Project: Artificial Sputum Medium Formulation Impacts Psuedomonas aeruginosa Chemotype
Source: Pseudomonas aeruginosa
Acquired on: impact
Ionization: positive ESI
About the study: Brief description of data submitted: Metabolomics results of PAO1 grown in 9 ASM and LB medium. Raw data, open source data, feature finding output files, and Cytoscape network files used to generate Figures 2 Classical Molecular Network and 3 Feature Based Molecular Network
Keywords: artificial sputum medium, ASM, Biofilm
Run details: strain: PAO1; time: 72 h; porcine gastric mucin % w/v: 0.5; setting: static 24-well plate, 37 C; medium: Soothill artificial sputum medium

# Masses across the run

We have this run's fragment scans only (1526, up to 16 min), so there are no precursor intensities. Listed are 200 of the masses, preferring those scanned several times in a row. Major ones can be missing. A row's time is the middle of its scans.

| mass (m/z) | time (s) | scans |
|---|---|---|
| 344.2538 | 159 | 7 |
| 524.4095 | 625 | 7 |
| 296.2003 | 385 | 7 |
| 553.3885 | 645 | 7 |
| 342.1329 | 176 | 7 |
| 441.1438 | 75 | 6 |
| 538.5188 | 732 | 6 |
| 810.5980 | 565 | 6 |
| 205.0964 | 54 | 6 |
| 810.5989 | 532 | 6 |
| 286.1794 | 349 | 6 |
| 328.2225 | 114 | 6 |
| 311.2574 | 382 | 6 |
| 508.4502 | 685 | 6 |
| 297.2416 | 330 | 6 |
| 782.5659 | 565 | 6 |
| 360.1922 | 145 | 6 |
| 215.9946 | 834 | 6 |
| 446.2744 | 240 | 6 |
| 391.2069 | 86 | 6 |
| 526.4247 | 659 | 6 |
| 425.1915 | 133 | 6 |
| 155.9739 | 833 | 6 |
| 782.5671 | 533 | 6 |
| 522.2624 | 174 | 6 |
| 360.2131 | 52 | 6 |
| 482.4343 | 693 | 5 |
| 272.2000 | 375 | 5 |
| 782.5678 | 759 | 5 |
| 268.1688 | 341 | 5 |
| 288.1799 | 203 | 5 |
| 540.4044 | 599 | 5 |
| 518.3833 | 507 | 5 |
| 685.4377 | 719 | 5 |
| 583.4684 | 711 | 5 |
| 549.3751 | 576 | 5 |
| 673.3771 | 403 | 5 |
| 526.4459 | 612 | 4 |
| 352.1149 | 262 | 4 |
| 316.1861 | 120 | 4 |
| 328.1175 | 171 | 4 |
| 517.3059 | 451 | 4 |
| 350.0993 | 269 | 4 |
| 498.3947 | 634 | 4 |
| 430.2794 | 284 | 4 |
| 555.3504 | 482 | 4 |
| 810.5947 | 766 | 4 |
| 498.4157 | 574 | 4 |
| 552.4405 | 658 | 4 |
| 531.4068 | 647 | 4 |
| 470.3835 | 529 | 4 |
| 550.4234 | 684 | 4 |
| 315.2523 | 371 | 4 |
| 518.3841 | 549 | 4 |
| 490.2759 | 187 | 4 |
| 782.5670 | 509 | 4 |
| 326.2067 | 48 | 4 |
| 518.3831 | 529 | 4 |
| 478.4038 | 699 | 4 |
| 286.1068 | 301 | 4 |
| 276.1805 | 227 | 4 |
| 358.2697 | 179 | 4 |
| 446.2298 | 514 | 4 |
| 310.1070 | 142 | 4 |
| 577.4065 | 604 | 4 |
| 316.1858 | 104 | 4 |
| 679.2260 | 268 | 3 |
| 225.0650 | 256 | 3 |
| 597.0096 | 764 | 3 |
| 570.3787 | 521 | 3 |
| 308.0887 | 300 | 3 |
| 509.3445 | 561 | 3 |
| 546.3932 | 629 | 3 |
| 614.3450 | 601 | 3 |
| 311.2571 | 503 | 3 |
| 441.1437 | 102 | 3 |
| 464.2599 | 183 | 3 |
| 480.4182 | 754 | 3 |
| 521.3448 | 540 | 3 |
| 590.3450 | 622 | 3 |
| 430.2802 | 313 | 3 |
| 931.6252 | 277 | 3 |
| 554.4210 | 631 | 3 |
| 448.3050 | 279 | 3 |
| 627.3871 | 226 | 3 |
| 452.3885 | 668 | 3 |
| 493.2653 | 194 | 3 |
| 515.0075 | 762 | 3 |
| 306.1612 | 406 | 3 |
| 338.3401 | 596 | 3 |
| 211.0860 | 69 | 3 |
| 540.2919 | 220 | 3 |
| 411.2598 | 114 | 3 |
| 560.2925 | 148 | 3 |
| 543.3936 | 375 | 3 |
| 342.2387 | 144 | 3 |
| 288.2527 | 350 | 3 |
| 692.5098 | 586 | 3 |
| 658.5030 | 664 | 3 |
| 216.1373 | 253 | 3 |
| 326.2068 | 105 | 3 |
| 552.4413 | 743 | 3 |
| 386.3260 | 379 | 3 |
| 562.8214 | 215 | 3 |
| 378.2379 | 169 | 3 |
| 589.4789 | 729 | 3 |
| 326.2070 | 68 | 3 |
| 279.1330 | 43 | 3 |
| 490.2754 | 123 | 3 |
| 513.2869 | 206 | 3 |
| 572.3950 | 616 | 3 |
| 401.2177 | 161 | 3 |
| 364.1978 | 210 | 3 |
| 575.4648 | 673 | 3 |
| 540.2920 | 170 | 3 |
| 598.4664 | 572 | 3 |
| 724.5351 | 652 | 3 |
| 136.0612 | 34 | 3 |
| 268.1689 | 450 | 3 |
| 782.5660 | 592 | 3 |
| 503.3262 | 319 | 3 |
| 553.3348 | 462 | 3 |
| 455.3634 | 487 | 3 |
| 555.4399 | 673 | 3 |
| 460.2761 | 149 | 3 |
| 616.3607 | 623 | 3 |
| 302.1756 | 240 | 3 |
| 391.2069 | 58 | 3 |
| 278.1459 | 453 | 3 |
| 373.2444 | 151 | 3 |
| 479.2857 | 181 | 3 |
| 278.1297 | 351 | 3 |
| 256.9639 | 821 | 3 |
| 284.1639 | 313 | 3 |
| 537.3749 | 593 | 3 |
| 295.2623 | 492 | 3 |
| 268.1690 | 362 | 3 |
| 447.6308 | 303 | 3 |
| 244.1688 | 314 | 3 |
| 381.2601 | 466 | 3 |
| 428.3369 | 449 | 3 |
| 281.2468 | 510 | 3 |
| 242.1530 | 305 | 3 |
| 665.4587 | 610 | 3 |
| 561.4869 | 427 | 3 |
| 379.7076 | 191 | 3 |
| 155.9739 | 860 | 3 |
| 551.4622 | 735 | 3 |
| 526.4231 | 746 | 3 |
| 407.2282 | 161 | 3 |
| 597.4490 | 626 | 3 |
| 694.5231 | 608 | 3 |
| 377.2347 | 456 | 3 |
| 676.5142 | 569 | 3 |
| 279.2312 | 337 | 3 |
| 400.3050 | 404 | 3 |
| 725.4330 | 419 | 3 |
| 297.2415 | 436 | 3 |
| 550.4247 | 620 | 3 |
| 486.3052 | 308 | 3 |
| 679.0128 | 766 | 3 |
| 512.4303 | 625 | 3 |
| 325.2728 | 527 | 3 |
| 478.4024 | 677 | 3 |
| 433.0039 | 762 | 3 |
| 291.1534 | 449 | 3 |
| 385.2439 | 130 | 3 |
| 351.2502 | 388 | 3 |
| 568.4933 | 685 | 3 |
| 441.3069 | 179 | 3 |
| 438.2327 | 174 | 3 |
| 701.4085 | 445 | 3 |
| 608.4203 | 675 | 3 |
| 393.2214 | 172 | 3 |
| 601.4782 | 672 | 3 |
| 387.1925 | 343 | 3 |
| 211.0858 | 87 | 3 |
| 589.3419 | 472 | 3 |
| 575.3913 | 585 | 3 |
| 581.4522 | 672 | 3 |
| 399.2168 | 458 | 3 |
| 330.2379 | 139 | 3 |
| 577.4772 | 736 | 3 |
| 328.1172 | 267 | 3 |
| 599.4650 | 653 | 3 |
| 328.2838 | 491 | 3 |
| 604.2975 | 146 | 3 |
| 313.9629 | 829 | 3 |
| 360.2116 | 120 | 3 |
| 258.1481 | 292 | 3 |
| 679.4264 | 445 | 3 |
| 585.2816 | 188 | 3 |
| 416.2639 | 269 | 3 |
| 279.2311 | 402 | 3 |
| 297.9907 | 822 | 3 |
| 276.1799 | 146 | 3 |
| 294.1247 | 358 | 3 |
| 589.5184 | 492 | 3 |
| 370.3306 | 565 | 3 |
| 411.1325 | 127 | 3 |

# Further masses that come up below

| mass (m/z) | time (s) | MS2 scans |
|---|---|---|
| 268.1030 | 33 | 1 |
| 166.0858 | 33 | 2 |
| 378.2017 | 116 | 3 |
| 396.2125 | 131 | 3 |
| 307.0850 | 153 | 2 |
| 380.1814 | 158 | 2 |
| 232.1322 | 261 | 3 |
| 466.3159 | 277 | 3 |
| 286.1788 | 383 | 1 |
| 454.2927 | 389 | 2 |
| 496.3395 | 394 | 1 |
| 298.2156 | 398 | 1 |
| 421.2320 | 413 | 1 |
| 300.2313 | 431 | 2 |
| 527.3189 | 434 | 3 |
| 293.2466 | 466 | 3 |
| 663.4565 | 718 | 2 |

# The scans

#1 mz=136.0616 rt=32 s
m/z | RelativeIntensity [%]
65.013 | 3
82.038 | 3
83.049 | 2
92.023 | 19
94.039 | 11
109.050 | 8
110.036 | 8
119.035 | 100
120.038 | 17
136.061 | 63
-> Adenine, C5H5N5, [M+H]+, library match (level 2). SMILES Nc1ncnc2[nH]cnc12. Class: Organoheterocyclic compounds > Imidazopyrimidines.
Peak assignments:
- m/z 94.039 C4H4N3+
- m/z 109.050 C4H5N4+
- m/z 119.035 C5H3N4+
- m/z 136.061 C5H6N5+ precursor

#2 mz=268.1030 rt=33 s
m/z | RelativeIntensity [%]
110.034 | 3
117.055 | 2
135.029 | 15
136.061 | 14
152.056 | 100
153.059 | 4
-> [M+H]+ of C10H13N5O4; best candidate, uncertain: 2'-Deoxyguanosine, N=c1nc(O)c2ncn(C3CC(O)C(CO)O3)c2[nH]1. Class: Purine nucleosides.
Peak assignments:
- m/z 135.029 C5H3N4O+
- m/z 136.061 C5H6N5+
- m/z 152.056 C5H6N5O+
Chance of each structure for C10H13N5O4 [M+H]+:
- 2'-Deoxyguanosine, N=c1nc(O)c2ncn(C3CC(O)C(CO)O3)c2[nH]1 (0.58)
- other (0.42)

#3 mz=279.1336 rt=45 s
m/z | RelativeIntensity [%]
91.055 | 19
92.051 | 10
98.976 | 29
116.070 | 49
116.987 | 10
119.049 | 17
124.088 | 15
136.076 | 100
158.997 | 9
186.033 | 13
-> Tentatively tyrosyl-proline, NC(Cc1ccc(O)cc1)C(=O)N1CCCC1C(=O)O or a related isomer (C14H18N2O4, [M+H]+). Class: Carboxylic acids and derivatives.
Peak assignments:
- m/z 116.070 C5H10NO2+
- m/z 119.049 C8H7O+
- m/z 136.076 C8H10NO+

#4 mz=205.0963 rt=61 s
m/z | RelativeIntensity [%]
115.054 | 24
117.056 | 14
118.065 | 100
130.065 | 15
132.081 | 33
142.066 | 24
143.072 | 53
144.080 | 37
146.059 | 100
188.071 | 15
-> Putatively Tryptophan (C11H12N2O2, [M+H]+): NC(Cc1c[nH]c2ccccc12)C(=O)O. Belongs to Organoheterocyclic compounds > Indoles and derivatives.
Peak assignments:
- m/z 115.054 C9H7+
- m/z 117.056 C8H7N+•
- m/z 118.065 C8H8N+ (piece *c1c[nH]c2ccccc12)
- m/z 130.065 C9H8N+ indolylmethyl (quinolinium)
- m/z 132.081 C9H10N+ (piece *Cc1c[nH]c2ccccc12)
- m/z 142.066 C10H8N+
- m/z 143.072 C10H9N+•
- m/z 144.080 C10H10N+
- m/z 146.059 C9H8NO+
- m/z 188.071 C11H10NO2+

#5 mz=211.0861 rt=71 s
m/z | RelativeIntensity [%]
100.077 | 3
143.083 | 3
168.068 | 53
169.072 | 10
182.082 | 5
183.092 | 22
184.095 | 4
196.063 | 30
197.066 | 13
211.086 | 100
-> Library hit: Pyocyanin; C13H10N2O; [M+H]+; Cn1c2cccc(=O)c-2nc2ccccc21. Class: Organoheterocyclic compounds > Diazanaphthalenes.
Peak assignments:
- m/z 168.068 C11H8N2+•
- m/z 183.092 C12H11N2+
- m/z 196.063 C12H8N2O+•
- m/z 211.086 C13H11N2O+ precursor

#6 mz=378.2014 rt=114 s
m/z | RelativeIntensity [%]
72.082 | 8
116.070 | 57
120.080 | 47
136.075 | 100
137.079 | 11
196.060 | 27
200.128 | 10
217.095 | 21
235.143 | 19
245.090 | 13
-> Tentatively Tyr-Val-Pro, CC(C)C(NC(=O)C(N)Cc1ccc(O)cc1)C(=O)N1CCCC1C(=O)O or a related isomer (C19H27N3O5, [M+H]+). Class: Carboxylic acids and derivatives.
Peak assignments:
- m/z 116.070 C5H10NO2+
- m/z 120.080 C8H10N+
- m/z 136.075 C8H10NO+
- m/z 196.060 C9H10NO4+
- m/z 200.128 C10H18NO3+
- m/z 235.143 C13H19N2O2+
Chance of each structure for C19H27N3O5 [M+H]+:
- Tyr-Val-Pro, CC(C)C(NC(=O)C(N)Cc1ccc(O)cc1)C(=O)N1CCCC1C(=O)O (0.40)
- Val-Tyr-Pro, CC(C)C(N)C(=O)NC(Cc1ccc(O)cc1)C(=O)N1CCCC1C(=O)O (0.08)
- other (0.52)

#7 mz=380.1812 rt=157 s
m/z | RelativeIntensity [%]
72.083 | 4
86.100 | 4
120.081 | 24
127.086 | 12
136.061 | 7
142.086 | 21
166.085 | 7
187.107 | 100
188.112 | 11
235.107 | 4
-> Tentatively Asp-Val-Phe, CC(C)C(NC(=O)C(N)CC(=O)O)C(=O)NC(Cc1ccccc1)C(=O)O or a related isomer (C18H25N3O6, [M+H]+). Class: Polypeptides.
Peak assignments:
- m/z 120.081 C8H10N+
- m/z 127.086 C6H11N2O+
- m/z 136.061 C4H10NO4+
- m/z 142.086 C7H12NO2+
- m/z 187.107 C8H15N2O3+

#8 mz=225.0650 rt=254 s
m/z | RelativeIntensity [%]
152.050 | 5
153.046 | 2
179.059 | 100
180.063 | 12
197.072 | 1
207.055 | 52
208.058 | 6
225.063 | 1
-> Putatively phenazine-1-carboxylic acid (C13H8N2O2, [M+H]+): O=C(O)c1cccc2nc3ccccc3nc12. Class: Organoheterocyclic compounds > Diazanaphthalenes.
Peak assignments:
- m/z 152.050 C11H6N+
- m/z 179.059 C12H7N2+
- m/z 207.055 C13H7N2O+
- m/z 225.063 C13H9N2O2+ precursor

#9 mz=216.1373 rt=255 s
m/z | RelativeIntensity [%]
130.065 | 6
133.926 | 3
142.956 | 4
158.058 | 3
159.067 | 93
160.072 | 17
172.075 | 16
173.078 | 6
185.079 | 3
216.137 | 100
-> [M+H]+ of C14H17NO; best candidate, uncertain: Pseudane V, CCCCCc1cc(=O)c2ccccc2[nH]1. Class: Quinolines and derivatives. A better scan would help confirm this.
Peak assignments:
- m/z 130.065 C9H8N+
- m/z 159.067 C10H9NO+•
- m/z 172.075 C11H10NO+
- m/z 216.137 C14H18NO+ precursor
Chance of each structure for C14H17NO [M+H]+:
- Pseudane V, CCCCCc1cc(=O)c2ccccc2[nH]1 (0.55)
- 2-isopentylquinoline-4-one, CC(C)CCc1cc(=O)c2ccccc2[nH]1 (0.07)
- other (0.38)

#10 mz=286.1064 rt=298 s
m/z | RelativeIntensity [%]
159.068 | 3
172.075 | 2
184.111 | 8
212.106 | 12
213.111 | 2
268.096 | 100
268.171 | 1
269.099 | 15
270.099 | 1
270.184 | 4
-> Likely Coumarin 343, O=C(O)c1cc2cc3c4c(c2oc1=O)CCCN4CCC3 (C16H15NO4, [M+H]+). Class: Coumarins and derivatives.
Peak assignments:
- m/z 184.111 C13H14N+
- m/z 212.106 C14H14NO+
- m/z 268.096 C16H14NO3+
Chance of each structure for C16H15NO4 [M+H]+:
- Coumarin 343, O=C(O)c1cc2cc3c4c(c2oc1=O)CCCN4CCC3 (0.82)
- other (0.18)

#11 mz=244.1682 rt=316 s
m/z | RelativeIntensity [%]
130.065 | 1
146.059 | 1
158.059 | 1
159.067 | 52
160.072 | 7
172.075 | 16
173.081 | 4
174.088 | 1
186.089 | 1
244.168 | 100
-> C16H21NO, seen as [M+H]+; assigned to HHQ, CCCCCCCc1cc(=O)c2ccccc2[nH]1. Class: Quinolines and derivatives.
Peak assignments:
- m/z 159.067 C10H9NO+•
- m/z 172.075 C11H10NO+ (piece *CCc1cc(=O)c2ccccc2[nH]1)
- m/z 244.168 C16H22NO+ precursor
Chance of each structure for C16H21NO [M+H]+:
- HHQ, CCCCCCCc1cc(=O)c2ccccc2[nH]1 (1.00)
- other (0.00)

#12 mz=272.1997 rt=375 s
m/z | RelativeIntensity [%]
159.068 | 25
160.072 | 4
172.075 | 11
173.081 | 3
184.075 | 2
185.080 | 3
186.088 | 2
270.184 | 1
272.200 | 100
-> Likely 2-Nonylquinolin-4(1h)-One, CCCCCCCCCc1cc(=O)c2ccccc2[nH]1 or a close isomer (C18H25NO, [M+H]+). Class: Quinolines and derivatives.
Peak assignments:
- m/z 159.068 C10H9NO+•
- m/z 172.075 C11H10NO+
- m/z 272.200 C18H26NO+ precursor
Chance of each structure for C18H25NO [M+H]+:
- 2-Nonylquinolin-4(1h)-One, CCCCCCCCCc1cc(=O)c2ccccc2[nH]1 (0.33)
- 3-methyl-2-octyl-1H-quinolin-4-one, CCCCCCCCc1[nH]c2ccccc2c(=O)c1C (0.04)
- other (0.63)

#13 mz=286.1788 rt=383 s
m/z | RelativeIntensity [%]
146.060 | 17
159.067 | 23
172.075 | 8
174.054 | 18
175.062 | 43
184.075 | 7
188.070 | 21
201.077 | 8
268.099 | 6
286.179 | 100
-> [M+H]+ of C18H23NO2; best candidate, uncertain: 1-hydroxy-2-(non-1-en-1-yl)quinolin-4-one, CCCCCCCC=Cc1cc(=O)c2ccccc2n1O. Class: Quinolines and derivatives.
Peak assignments:
- m/z 146.060 C9H8NO+
- m/z 159.067 C10H9NO+•
- m/z 172.075 C11H10NO+
- m/z 174.054 C10H8NO2+
- m/z 175.062 C10H9NO2+•
- m/z 184.075 C12H10NO+
- m/z 188.070 C11H10NO2+
- m/z 201.077 C12H11NO2+•
- m/z 286.179 C18H24NO2+ precursor
Chance of each structure for C18H23NO2 [M+H]+:
- 1-hydroxy-2-(non-1-en-1-yl)quinolin-4-one, CCCCCCCC=Cc1cc(=O)c2ccccc2n1O (0.57)
- CCCCCC=CCc1c(C)c(O)c2ccccc2[n+]1[O-] (0.13)
- other (0.30)

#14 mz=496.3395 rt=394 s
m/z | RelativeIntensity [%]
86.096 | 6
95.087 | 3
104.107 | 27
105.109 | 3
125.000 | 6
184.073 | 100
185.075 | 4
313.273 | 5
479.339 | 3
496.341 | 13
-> Level 3: LPC 16:0 | C24H50NO7P | [M+H]+.
Peak assignments:
- m/z 86.096 C5H12N+
- m/z 104.107 C5H14NO+
- m/z 125.000 C2H6O4P+
- m/z 184.073 C5H15NO4P+
- m/z 313.273 C19H37O3+
- m/z 496.341 C24H51NO7P+ precursor

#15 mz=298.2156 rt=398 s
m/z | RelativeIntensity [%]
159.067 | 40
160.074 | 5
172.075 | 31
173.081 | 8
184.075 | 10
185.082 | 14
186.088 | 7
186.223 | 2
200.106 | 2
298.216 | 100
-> Tentatively CCCCCCCCC=CCc1cc(=O)c2ccccc2[nH]1 or a related isomer (C20H27NO, [M+H]+). Class: Quinolines and derivatives.
Peak assignments:
- m/z 159.067 C10H9NO+•
- m/z 172.075 C11H10NO+
- m/z 184.075 C12H10NO+
- m/z 298.216 C20H28NO+ precursor

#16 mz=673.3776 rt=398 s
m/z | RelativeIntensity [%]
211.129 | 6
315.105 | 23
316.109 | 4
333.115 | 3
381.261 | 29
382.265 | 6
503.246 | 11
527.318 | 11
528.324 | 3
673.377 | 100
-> Tentatively Rha-Rha-C10-C10, CCCCCCCC(CC(=O)O)OC(=O)CC(CCCCCCC)OC1OC(C)C(O)C(O)C1OC1OC(C)C(O)C(O)C1O or a related isomer (C32H58O13, [M+Na]+). Class: Fatty Acyls.
Peak assignments:
- m/z 211.129 C10H20NaO3+
- m/z 315.105 C12H20NaO8+
- m/z 333.115 C12H22NaO9+
- m/z 527.318 C26H48NaO9+
- m/z 673.377 C32H58NaO13+ precursor

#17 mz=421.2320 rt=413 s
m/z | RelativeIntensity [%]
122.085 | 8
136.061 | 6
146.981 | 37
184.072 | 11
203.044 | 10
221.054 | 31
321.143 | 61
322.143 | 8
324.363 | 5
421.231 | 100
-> [M+Na]+ of C18H39O7P; best candidate, uncertain: Tri(butoxyethyl)phosphate, CCCCOCCOP(=O)(OCCOCCCC)OCCOCCCC. Class: Organic phosphoric acids and derivatives.
Peak assignments:
- m/z 146.981 C2H5NaO4P+
- m/z 203.044 C6H13NaO4P+
- m/z 221.054 C6H15NaO5P+
- m/z 321.143 C12H27NaO6P+
- m/z 421.231 C18H39NaO7P+ precursor
Chance of each structure for C18H39O7P [M+Na]+:
- Tri(butoxyethyl)phosphate, CCCCOCCOP(=O)(OCCOCCCC)OCCOCCCC (0.61)
- other (0.39)

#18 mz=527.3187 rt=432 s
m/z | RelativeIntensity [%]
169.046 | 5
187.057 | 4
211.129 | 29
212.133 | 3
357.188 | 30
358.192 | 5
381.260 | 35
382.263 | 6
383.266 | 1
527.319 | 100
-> Likely Rha-C10-C10, CCCCCCCC(CC(=O)O)OC(=O)CC(CCCCCCC)OC1OC(C)C(O)C(O)C1O or a close isomer (C26H48O9, [M+Na]+). Class: Fatty Acyls.
Peak assignments:
- m/z 169.046 C6H10NaO4+
- m/z 187.057 C6H12NaO5+
- m/z 211.129 C10H20NaO3+
- m/z 357.188 C16H30NaO7+
- m/z 381.260 C20H38NaO5+
- m/z 527.319 C26H48NaO9+ precursor

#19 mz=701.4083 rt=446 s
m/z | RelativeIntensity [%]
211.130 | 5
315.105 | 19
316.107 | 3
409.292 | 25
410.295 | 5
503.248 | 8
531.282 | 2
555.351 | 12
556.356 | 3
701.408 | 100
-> Tentatively CCCCCCCCCC(CC(=O)O)OC(=O)CC(CCCCCCC)OC1OC(C)C(O)C(O)C1OC1OC(C)C(O)C(O)C1O or a related isomer (C34H62O13, [M+Na]+). Class: Fatty Acyls.
Peak assignments:
- m/z 211.130 C10H20NaO3+
- m/z 315.105 C12H20NaO8+
- m/z 531.282 C26H43O11+
- m/z 555.351 C28H52NaO9+
- m/z 701.408 C34H62NaO13+ precursor
Chance of each structure for C34H62O13 [M+Na]+:
- CCCCCCCCCC(CC(=O)O)OC(=O)CC(CCCCCCC)OC1OC(C)C(O)C(O)C1OC1OC(C)C(O)C(O)C1O (0.38)
- other (0.62)

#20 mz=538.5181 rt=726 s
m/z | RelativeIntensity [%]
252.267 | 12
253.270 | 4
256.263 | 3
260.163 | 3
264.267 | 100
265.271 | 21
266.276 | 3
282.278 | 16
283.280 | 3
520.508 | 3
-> Lipid: Cer 18:1;O2/16:0 (C34H67NO3, [M+H]+).
Peak assignments:
- m/z 252.267 C17H34N+
- m/z 264.267 C18H34N+
- m/z 282.278 C18H36NO+

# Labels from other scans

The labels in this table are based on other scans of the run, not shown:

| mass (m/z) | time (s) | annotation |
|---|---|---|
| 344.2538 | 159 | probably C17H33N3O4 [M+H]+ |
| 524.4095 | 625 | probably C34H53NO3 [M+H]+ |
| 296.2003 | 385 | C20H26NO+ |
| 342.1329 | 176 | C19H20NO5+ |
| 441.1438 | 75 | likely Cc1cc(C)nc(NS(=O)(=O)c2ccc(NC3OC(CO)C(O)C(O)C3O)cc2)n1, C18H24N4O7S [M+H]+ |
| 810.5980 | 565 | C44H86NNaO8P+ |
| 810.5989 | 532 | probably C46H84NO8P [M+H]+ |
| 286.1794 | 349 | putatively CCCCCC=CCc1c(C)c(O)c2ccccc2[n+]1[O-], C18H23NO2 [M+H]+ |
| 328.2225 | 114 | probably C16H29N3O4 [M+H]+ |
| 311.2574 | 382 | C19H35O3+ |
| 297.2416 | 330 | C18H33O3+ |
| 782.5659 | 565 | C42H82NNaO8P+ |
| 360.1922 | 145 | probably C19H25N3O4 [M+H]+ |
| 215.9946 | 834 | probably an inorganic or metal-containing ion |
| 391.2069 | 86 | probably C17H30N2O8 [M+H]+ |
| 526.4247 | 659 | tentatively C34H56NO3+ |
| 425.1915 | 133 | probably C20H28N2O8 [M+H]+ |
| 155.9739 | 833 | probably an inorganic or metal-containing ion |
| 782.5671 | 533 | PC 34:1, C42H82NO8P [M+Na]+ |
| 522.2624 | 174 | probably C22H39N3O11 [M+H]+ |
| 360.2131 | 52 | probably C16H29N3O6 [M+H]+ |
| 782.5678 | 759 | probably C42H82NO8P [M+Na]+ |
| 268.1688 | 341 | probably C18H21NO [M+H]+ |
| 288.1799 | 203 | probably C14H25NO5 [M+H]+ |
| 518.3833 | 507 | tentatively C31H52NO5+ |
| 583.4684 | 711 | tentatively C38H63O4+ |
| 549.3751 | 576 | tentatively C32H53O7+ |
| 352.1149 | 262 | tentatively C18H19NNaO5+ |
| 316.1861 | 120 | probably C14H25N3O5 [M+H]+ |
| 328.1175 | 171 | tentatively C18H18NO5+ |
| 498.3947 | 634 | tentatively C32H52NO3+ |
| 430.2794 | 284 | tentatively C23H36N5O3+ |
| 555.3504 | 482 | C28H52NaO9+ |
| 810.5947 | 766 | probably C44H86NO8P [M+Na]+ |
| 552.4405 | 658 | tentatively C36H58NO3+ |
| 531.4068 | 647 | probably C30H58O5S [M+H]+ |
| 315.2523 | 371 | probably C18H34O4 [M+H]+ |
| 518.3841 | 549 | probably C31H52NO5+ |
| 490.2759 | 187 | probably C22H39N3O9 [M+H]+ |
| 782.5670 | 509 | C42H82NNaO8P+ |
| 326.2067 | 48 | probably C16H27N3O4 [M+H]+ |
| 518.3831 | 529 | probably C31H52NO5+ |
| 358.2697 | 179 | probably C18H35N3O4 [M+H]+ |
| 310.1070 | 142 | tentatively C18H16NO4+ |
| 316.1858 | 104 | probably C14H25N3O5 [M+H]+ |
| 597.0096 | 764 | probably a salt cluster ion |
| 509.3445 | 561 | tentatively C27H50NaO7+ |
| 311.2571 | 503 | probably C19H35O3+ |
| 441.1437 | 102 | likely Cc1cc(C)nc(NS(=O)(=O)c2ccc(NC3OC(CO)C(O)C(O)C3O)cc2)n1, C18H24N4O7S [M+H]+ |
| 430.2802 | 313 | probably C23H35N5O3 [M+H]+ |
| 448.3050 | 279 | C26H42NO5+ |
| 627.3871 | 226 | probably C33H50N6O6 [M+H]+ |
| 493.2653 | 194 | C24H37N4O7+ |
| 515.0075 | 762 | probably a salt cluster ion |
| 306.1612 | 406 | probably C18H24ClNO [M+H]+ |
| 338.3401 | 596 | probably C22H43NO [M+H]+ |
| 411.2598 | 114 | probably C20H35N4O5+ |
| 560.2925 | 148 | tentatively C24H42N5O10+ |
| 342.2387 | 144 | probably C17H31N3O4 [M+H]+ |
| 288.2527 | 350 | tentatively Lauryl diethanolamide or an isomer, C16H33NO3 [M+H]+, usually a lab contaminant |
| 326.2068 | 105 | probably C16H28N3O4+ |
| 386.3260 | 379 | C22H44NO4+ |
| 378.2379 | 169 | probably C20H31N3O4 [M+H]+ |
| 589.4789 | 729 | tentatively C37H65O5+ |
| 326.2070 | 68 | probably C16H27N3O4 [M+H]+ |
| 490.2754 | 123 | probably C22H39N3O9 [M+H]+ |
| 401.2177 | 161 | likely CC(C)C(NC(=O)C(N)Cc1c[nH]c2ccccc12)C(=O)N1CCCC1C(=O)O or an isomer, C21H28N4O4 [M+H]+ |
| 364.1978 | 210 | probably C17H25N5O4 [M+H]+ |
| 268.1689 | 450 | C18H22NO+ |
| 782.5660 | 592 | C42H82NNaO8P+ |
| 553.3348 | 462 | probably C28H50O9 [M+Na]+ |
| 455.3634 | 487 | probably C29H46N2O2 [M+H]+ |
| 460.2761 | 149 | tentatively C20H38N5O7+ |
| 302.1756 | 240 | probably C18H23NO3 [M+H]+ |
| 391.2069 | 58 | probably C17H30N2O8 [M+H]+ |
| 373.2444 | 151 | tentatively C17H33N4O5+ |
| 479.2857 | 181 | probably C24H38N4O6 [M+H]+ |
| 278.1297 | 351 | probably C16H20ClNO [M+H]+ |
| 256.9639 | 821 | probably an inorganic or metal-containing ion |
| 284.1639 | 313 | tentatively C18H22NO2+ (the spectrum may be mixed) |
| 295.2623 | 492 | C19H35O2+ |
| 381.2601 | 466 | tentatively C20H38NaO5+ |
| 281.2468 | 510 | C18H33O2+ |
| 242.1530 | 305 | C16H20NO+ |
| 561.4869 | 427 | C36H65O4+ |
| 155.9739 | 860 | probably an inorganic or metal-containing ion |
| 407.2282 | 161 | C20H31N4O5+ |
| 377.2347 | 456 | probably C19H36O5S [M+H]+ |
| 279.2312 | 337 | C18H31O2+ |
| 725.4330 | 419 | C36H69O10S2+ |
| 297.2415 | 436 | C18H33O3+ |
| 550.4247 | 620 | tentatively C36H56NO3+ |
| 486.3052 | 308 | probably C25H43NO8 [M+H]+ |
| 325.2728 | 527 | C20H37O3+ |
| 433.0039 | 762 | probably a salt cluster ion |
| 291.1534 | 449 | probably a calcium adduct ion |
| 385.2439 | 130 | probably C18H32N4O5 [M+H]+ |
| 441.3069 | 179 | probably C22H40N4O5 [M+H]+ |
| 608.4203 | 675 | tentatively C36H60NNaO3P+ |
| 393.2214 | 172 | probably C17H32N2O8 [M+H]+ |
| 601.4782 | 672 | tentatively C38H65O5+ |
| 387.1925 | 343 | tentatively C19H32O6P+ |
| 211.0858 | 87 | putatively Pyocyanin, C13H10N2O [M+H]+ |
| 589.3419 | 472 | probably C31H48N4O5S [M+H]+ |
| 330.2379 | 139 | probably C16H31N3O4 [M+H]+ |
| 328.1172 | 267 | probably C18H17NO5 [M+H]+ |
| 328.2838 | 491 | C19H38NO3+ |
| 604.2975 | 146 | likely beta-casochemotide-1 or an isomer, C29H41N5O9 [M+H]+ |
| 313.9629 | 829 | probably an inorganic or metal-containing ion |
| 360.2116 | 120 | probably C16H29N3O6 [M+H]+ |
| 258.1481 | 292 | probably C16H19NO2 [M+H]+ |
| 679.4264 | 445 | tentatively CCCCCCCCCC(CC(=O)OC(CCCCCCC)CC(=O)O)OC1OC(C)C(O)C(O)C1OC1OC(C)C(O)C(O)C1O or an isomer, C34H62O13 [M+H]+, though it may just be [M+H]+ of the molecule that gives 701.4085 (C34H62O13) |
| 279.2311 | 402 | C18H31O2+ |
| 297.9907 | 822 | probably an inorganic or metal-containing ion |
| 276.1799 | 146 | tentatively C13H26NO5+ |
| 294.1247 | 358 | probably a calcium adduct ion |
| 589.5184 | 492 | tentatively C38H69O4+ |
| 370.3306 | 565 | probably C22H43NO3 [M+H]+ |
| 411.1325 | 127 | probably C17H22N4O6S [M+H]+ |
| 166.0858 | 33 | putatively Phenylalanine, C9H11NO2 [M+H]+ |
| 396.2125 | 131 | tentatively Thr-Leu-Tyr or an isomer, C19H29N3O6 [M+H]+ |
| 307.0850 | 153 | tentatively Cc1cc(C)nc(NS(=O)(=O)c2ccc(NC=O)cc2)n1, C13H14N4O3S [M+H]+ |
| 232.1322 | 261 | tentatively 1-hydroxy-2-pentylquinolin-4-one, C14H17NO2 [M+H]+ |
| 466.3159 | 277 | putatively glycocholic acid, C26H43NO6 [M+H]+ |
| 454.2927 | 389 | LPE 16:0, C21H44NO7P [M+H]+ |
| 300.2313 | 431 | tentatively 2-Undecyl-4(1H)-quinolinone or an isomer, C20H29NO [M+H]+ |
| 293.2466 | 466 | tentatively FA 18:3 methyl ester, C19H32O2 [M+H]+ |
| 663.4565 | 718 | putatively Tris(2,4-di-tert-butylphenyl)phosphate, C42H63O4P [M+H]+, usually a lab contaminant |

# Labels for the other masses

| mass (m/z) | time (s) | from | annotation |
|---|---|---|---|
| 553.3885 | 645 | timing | probably [M+Na]+ of the molecule that gives 531.4068 (C30H58O5S) |
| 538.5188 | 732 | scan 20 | Cer 18:1;O2/16:0, C34H67NO3 [M+H]+ |
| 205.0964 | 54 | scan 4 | putatively Tryptophan, C11H12N2O2 [M+H]+ |
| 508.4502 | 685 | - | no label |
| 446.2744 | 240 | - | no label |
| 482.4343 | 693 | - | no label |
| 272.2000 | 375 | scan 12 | likely 2-Nonylquinolin-4(1h)-One or an isomer, C18H25NO [M+H]+ |
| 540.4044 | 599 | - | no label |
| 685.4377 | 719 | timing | probably [M+Na]+ of the molecule that gives 663.4565 (putatively Tris(2,4-di-tert-butylphenyl)phosphate), usually a lab contaminant |
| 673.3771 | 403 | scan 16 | tentatively Rha-Rha-C10-C10 or an isomer, C32H58O13 [M+Na]+ |
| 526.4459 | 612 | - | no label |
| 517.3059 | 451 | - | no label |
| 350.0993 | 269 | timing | probably [M+Na]+ of the molecule that gives 328.1172 (C18H17NO5) |
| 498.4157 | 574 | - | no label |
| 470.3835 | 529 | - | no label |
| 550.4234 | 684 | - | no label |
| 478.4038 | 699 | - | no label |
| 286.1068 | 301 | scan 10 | likely Coumarin 343, C16H15NO4 [M+H]+, usually a lab contaminant |
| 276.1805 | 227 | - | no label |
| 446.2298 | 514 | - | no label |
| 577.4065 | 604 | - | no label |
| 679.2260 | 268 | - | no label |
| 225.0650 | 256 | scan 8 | putatively phenazine-1-carboxylic acid, C13H8N2O2 [M+H]+ |
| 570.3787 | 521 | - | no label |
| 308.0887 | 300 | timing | probably [M+Na]+ of the molecule that gives 286.1068 (likely Coumarin 343), usually a lab contaminant |
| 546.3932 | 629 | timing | probably [M+Na]+ of the molecule that gives 524.4095 (C34H53NO3) |
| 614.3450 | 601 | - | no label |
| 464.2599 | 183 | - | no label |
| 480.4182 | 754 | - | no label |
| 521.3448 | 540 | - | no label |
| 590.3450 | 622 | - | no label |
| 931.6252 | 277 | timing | probably [2M+H]+ of the molecule that gives 466.3159 (putatively glycocholic acid) |
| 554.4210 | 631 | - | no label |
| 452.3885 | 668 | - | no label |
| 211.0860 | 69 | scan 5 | putatively Pyocyanin, C13H10N2O [M+H]+ |
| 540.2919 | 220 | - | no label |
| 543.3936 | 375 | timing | probably [2M+H]+ of the molecule that gives 272.2000 (likely 2-Nonylquinolin-4(1h)-One or an isomer) |
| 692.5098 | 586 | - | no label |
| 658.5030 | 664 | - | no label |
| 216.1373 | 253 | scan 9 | tentatively Pseudane V, C14H17NO [M+H]+ |
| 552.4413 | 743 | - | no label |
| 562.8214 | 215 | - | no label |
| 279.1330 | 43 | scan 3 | tentatively tyrosyl-proline or an isomer, C14H18N2O4 [M+H]+ |
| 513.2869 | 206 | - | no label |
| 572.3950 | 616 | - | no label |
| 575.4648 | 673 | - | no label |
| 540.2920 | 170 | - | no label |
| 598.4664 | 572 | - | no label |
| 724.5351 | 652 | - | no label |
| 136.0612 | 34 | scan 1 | putatively Adenine, C5H5N5 [M+H]+ |
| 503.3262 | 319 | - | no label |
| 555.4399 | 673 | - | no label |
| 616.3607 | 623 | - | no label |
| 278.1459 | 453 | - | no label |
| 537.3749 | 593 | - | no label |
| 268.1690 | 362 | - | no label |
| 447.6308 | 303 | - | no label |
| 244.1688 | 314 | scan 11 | HHQ, C16H21NO [M+H]+ |
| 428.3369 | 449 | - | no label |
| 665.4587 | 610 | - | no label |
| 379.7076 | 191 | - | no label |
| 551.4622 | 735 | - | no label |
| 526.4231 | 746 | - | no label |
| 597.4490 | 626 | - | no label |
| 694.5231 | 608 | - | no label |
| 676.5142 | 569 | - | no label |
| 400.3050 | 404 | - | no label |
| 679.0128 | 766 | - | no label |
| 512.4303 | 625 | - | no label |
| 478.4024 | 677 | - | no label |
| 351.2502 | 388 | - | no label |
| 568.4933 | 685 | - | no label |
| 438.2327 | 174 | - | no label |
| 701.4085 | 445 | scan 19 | tentatively CCCCCCCCCC(CC(=O)O)OC(=O)CC(CCCCCCC)OC1OC(C)C(O)C(O)C1OC1OC(C)C(O)C(O)C1O or an isomer, C34H62O13 [M+Na]+ |
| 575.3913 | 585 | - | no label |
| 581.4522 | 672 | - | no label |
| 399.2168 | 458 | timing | probably [M+Na]+ of the molecule that gives 377.2347 (C19H36O5S) |
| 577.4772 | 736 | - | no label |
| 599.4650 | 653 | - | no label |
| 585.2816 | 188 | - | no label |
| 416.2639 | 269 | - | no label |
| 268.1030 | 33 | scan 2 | tentatively 2'-Deoxyguanosine, C10H13N5O4 [M+H]+ |
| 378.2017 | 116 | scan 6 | tentatively Tyr-Val-Pro or an isomer, C19H27N3O5 [M+H]+ |
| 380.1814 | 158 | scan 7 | tentatively Asp-Val-Phe or an isomer, C18H25N3O6 [M+H]+ |
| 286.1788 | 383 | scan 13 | tentatively 1-hydroxy-2-(non-1-en-1-yl)quinolin-4-one, C18H23NO2 [M+H]+ |
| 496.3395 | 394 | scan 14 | LPC 16:0, C24H50NO7P [M+H]+ |
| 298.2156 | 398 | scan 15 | tentatively CCCCCCCCC=CCc1cc(=O)c2ccccc2[nH]1 or an isomer, C20H27NO [M+H]+ |
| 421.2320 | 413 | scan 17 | tentatively Tri(butoxyethyl)phosphate, C18H39O7P [M+Na]+, usually a lab contaminant |
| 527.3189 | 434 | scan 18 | likely Rha-C10-C10 or an isomer, C26H48O9 [M+Na]+ |

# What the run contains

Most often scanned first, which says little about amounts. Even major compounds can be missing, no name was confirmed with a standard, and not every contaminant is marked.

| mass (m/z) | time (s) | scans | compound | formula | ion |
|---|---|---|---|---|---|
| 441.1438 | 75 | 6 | likely Cc1cc(C)nc(NS(=O)(=O)c2ccc(NC3OC(CO)C(O)C(O)C3O)cc2)n1 | C18H24N4O7S | [M+H]+ |
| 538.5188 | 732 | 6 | Cer 18:1;O2/16:0 | C34H67NO3 | [M+H]+ |
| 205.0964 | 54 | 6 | putatively Tryptophan | C11H12N2O2 | [M+H]+ |
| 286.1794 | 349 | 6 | putatively CCCCCC=CCc1c(C)c(O)c2ccccc2[n+]1[O-] | C18H23NO2 | [M+H]+ |
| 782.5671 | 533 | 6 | PC 34:1 | C42H82NO8P | [M+Na]+ |
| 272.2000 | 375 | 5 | likely 2-Nonylquinolin-4(1h)-One or an isomer | C18H25NO | [M+H]+ |
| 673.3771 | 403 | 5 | tentatively Rha-Rha-C10-C10 or an isomer | C32H58O13 | [M+Na]+ |
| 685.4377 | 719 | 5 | putatively Tris(2,4-di-tert-butylphenyl)phosphate, usually a lab contaminant | C42H63O4P | probably [M+Na]+ |
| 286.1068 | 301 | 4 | likely Coumarin 343, usually a lab contaminant | C16H15NO4 | [M+H]+ |
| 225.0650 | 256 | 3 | putatively phenazine-1-carboxylic acid | C13H8N2O2 | [M+H]+ |
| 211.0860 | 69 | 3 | putatively Pyocyanin | C13H10N2O | [M+H]+ |
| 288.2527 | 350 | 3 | tentatively Lauryl diethanolamide or an isomer, usually a lab contaminant | C16H33NO3 | [M+H]+ |
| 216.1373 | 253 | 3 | tentatively Pseudane V | C14H17NO | [M+H]+ |
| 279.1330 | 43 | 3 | tentatively tyrosyl-proline or an isomer | C14H18N2O4 | [M+H]+ |
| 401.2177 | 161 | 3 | likely CC(C)C(NC(=O)C(N)Cc1c[nH]c2ccccc12)C(=O)N1CCCC1C(=O)O or an isomer | C21H28N4O4 | [M+H]+ |
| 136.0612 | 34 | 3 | putatively Adenine | C5H5N5 | [M+H]+ |
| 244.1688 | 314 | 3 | HHQ | C16H21NO | [M+H]+ |
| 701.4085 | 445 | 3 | tentatively CCCCCCCCCC(CC(=O)O)OC(=O)CC(CCCCCCC)OC1OC(C)C(O)C(O)C1OC1OC(C)C(O)C(O)C1O or an isomer | C34H62O13 | [M+Na]+ |
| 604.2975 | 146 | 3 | likely beta-casochemotide-1 or an isomer | C29H41N5O9 | [M+H]+ |
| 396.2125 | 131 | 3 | tentatively Thr-Leu-Tyr or an isomer | C19H29N3O6 | [M+H]+ |
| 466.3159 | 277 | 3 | putatively glycocholic acid | C26H43NO6 | [M+H]+ |
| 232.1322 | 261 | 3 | tentatively 1-hydroxy-2-pentylquinolin-4-one | C14H17NO2 | [M+H]+ |
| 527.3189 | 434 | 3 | likely Rha-C10-C10 or an isomer | C26H48O9 | [M+Na]+ |
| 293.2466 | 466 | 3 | tentatively FA 18:3 methyl ester | C19H32O2 | [M+H]+ |
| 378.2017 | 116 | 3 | tentatively Tyr-Val-Pro or an isomer | C19H27N3O5 | [M+H]+ |
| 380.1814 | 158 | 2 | tentatively Asp-Val-Phe or an isomer | C18H25N3O6 | [M+H]+ |
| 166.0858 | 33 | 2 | putatively Phenylalanine | C9H11NO2 | [M+H]+ |
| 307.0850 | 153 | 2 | tentatively Cc1cc(C)nc(NS(=O)(=O)c2ccc(NC=O)cc2)n1 | C13H14N4O3S | [M+H]+ |
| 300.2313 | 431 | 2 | tentatively 2-Undecyl-4(1H)-quinolinone or an isomer | C20H29NO | [M+H]+ |
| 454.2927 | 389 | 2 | LPE 16:0 | C21H44NO7P | [M+H]+ |
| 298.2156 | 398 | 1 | tentatively CCCCCCCCC=CCc1cc(=O)c2ccccc2[nH]1 or an isomer | C20H27NO | [M+H]+ |
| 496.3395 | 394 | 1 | LPC 16:0 | C24H50NO7P | [M+H]+ |
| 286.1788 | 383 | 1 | tentatively 1-hydroxy-2-(non-1-en-1-yl)quinolin-4-one | C18H23NO2 | [M+H]+ |
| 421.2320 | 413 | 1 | tentatively Tri(butoxyethyl)phosphate, usually a lab contaminant | C18H39O7P | [M+Na]+ |
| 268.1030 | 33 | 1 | tentatively 2'-Deoxyguanosine | C10H13N5O4 | [M+H]+ |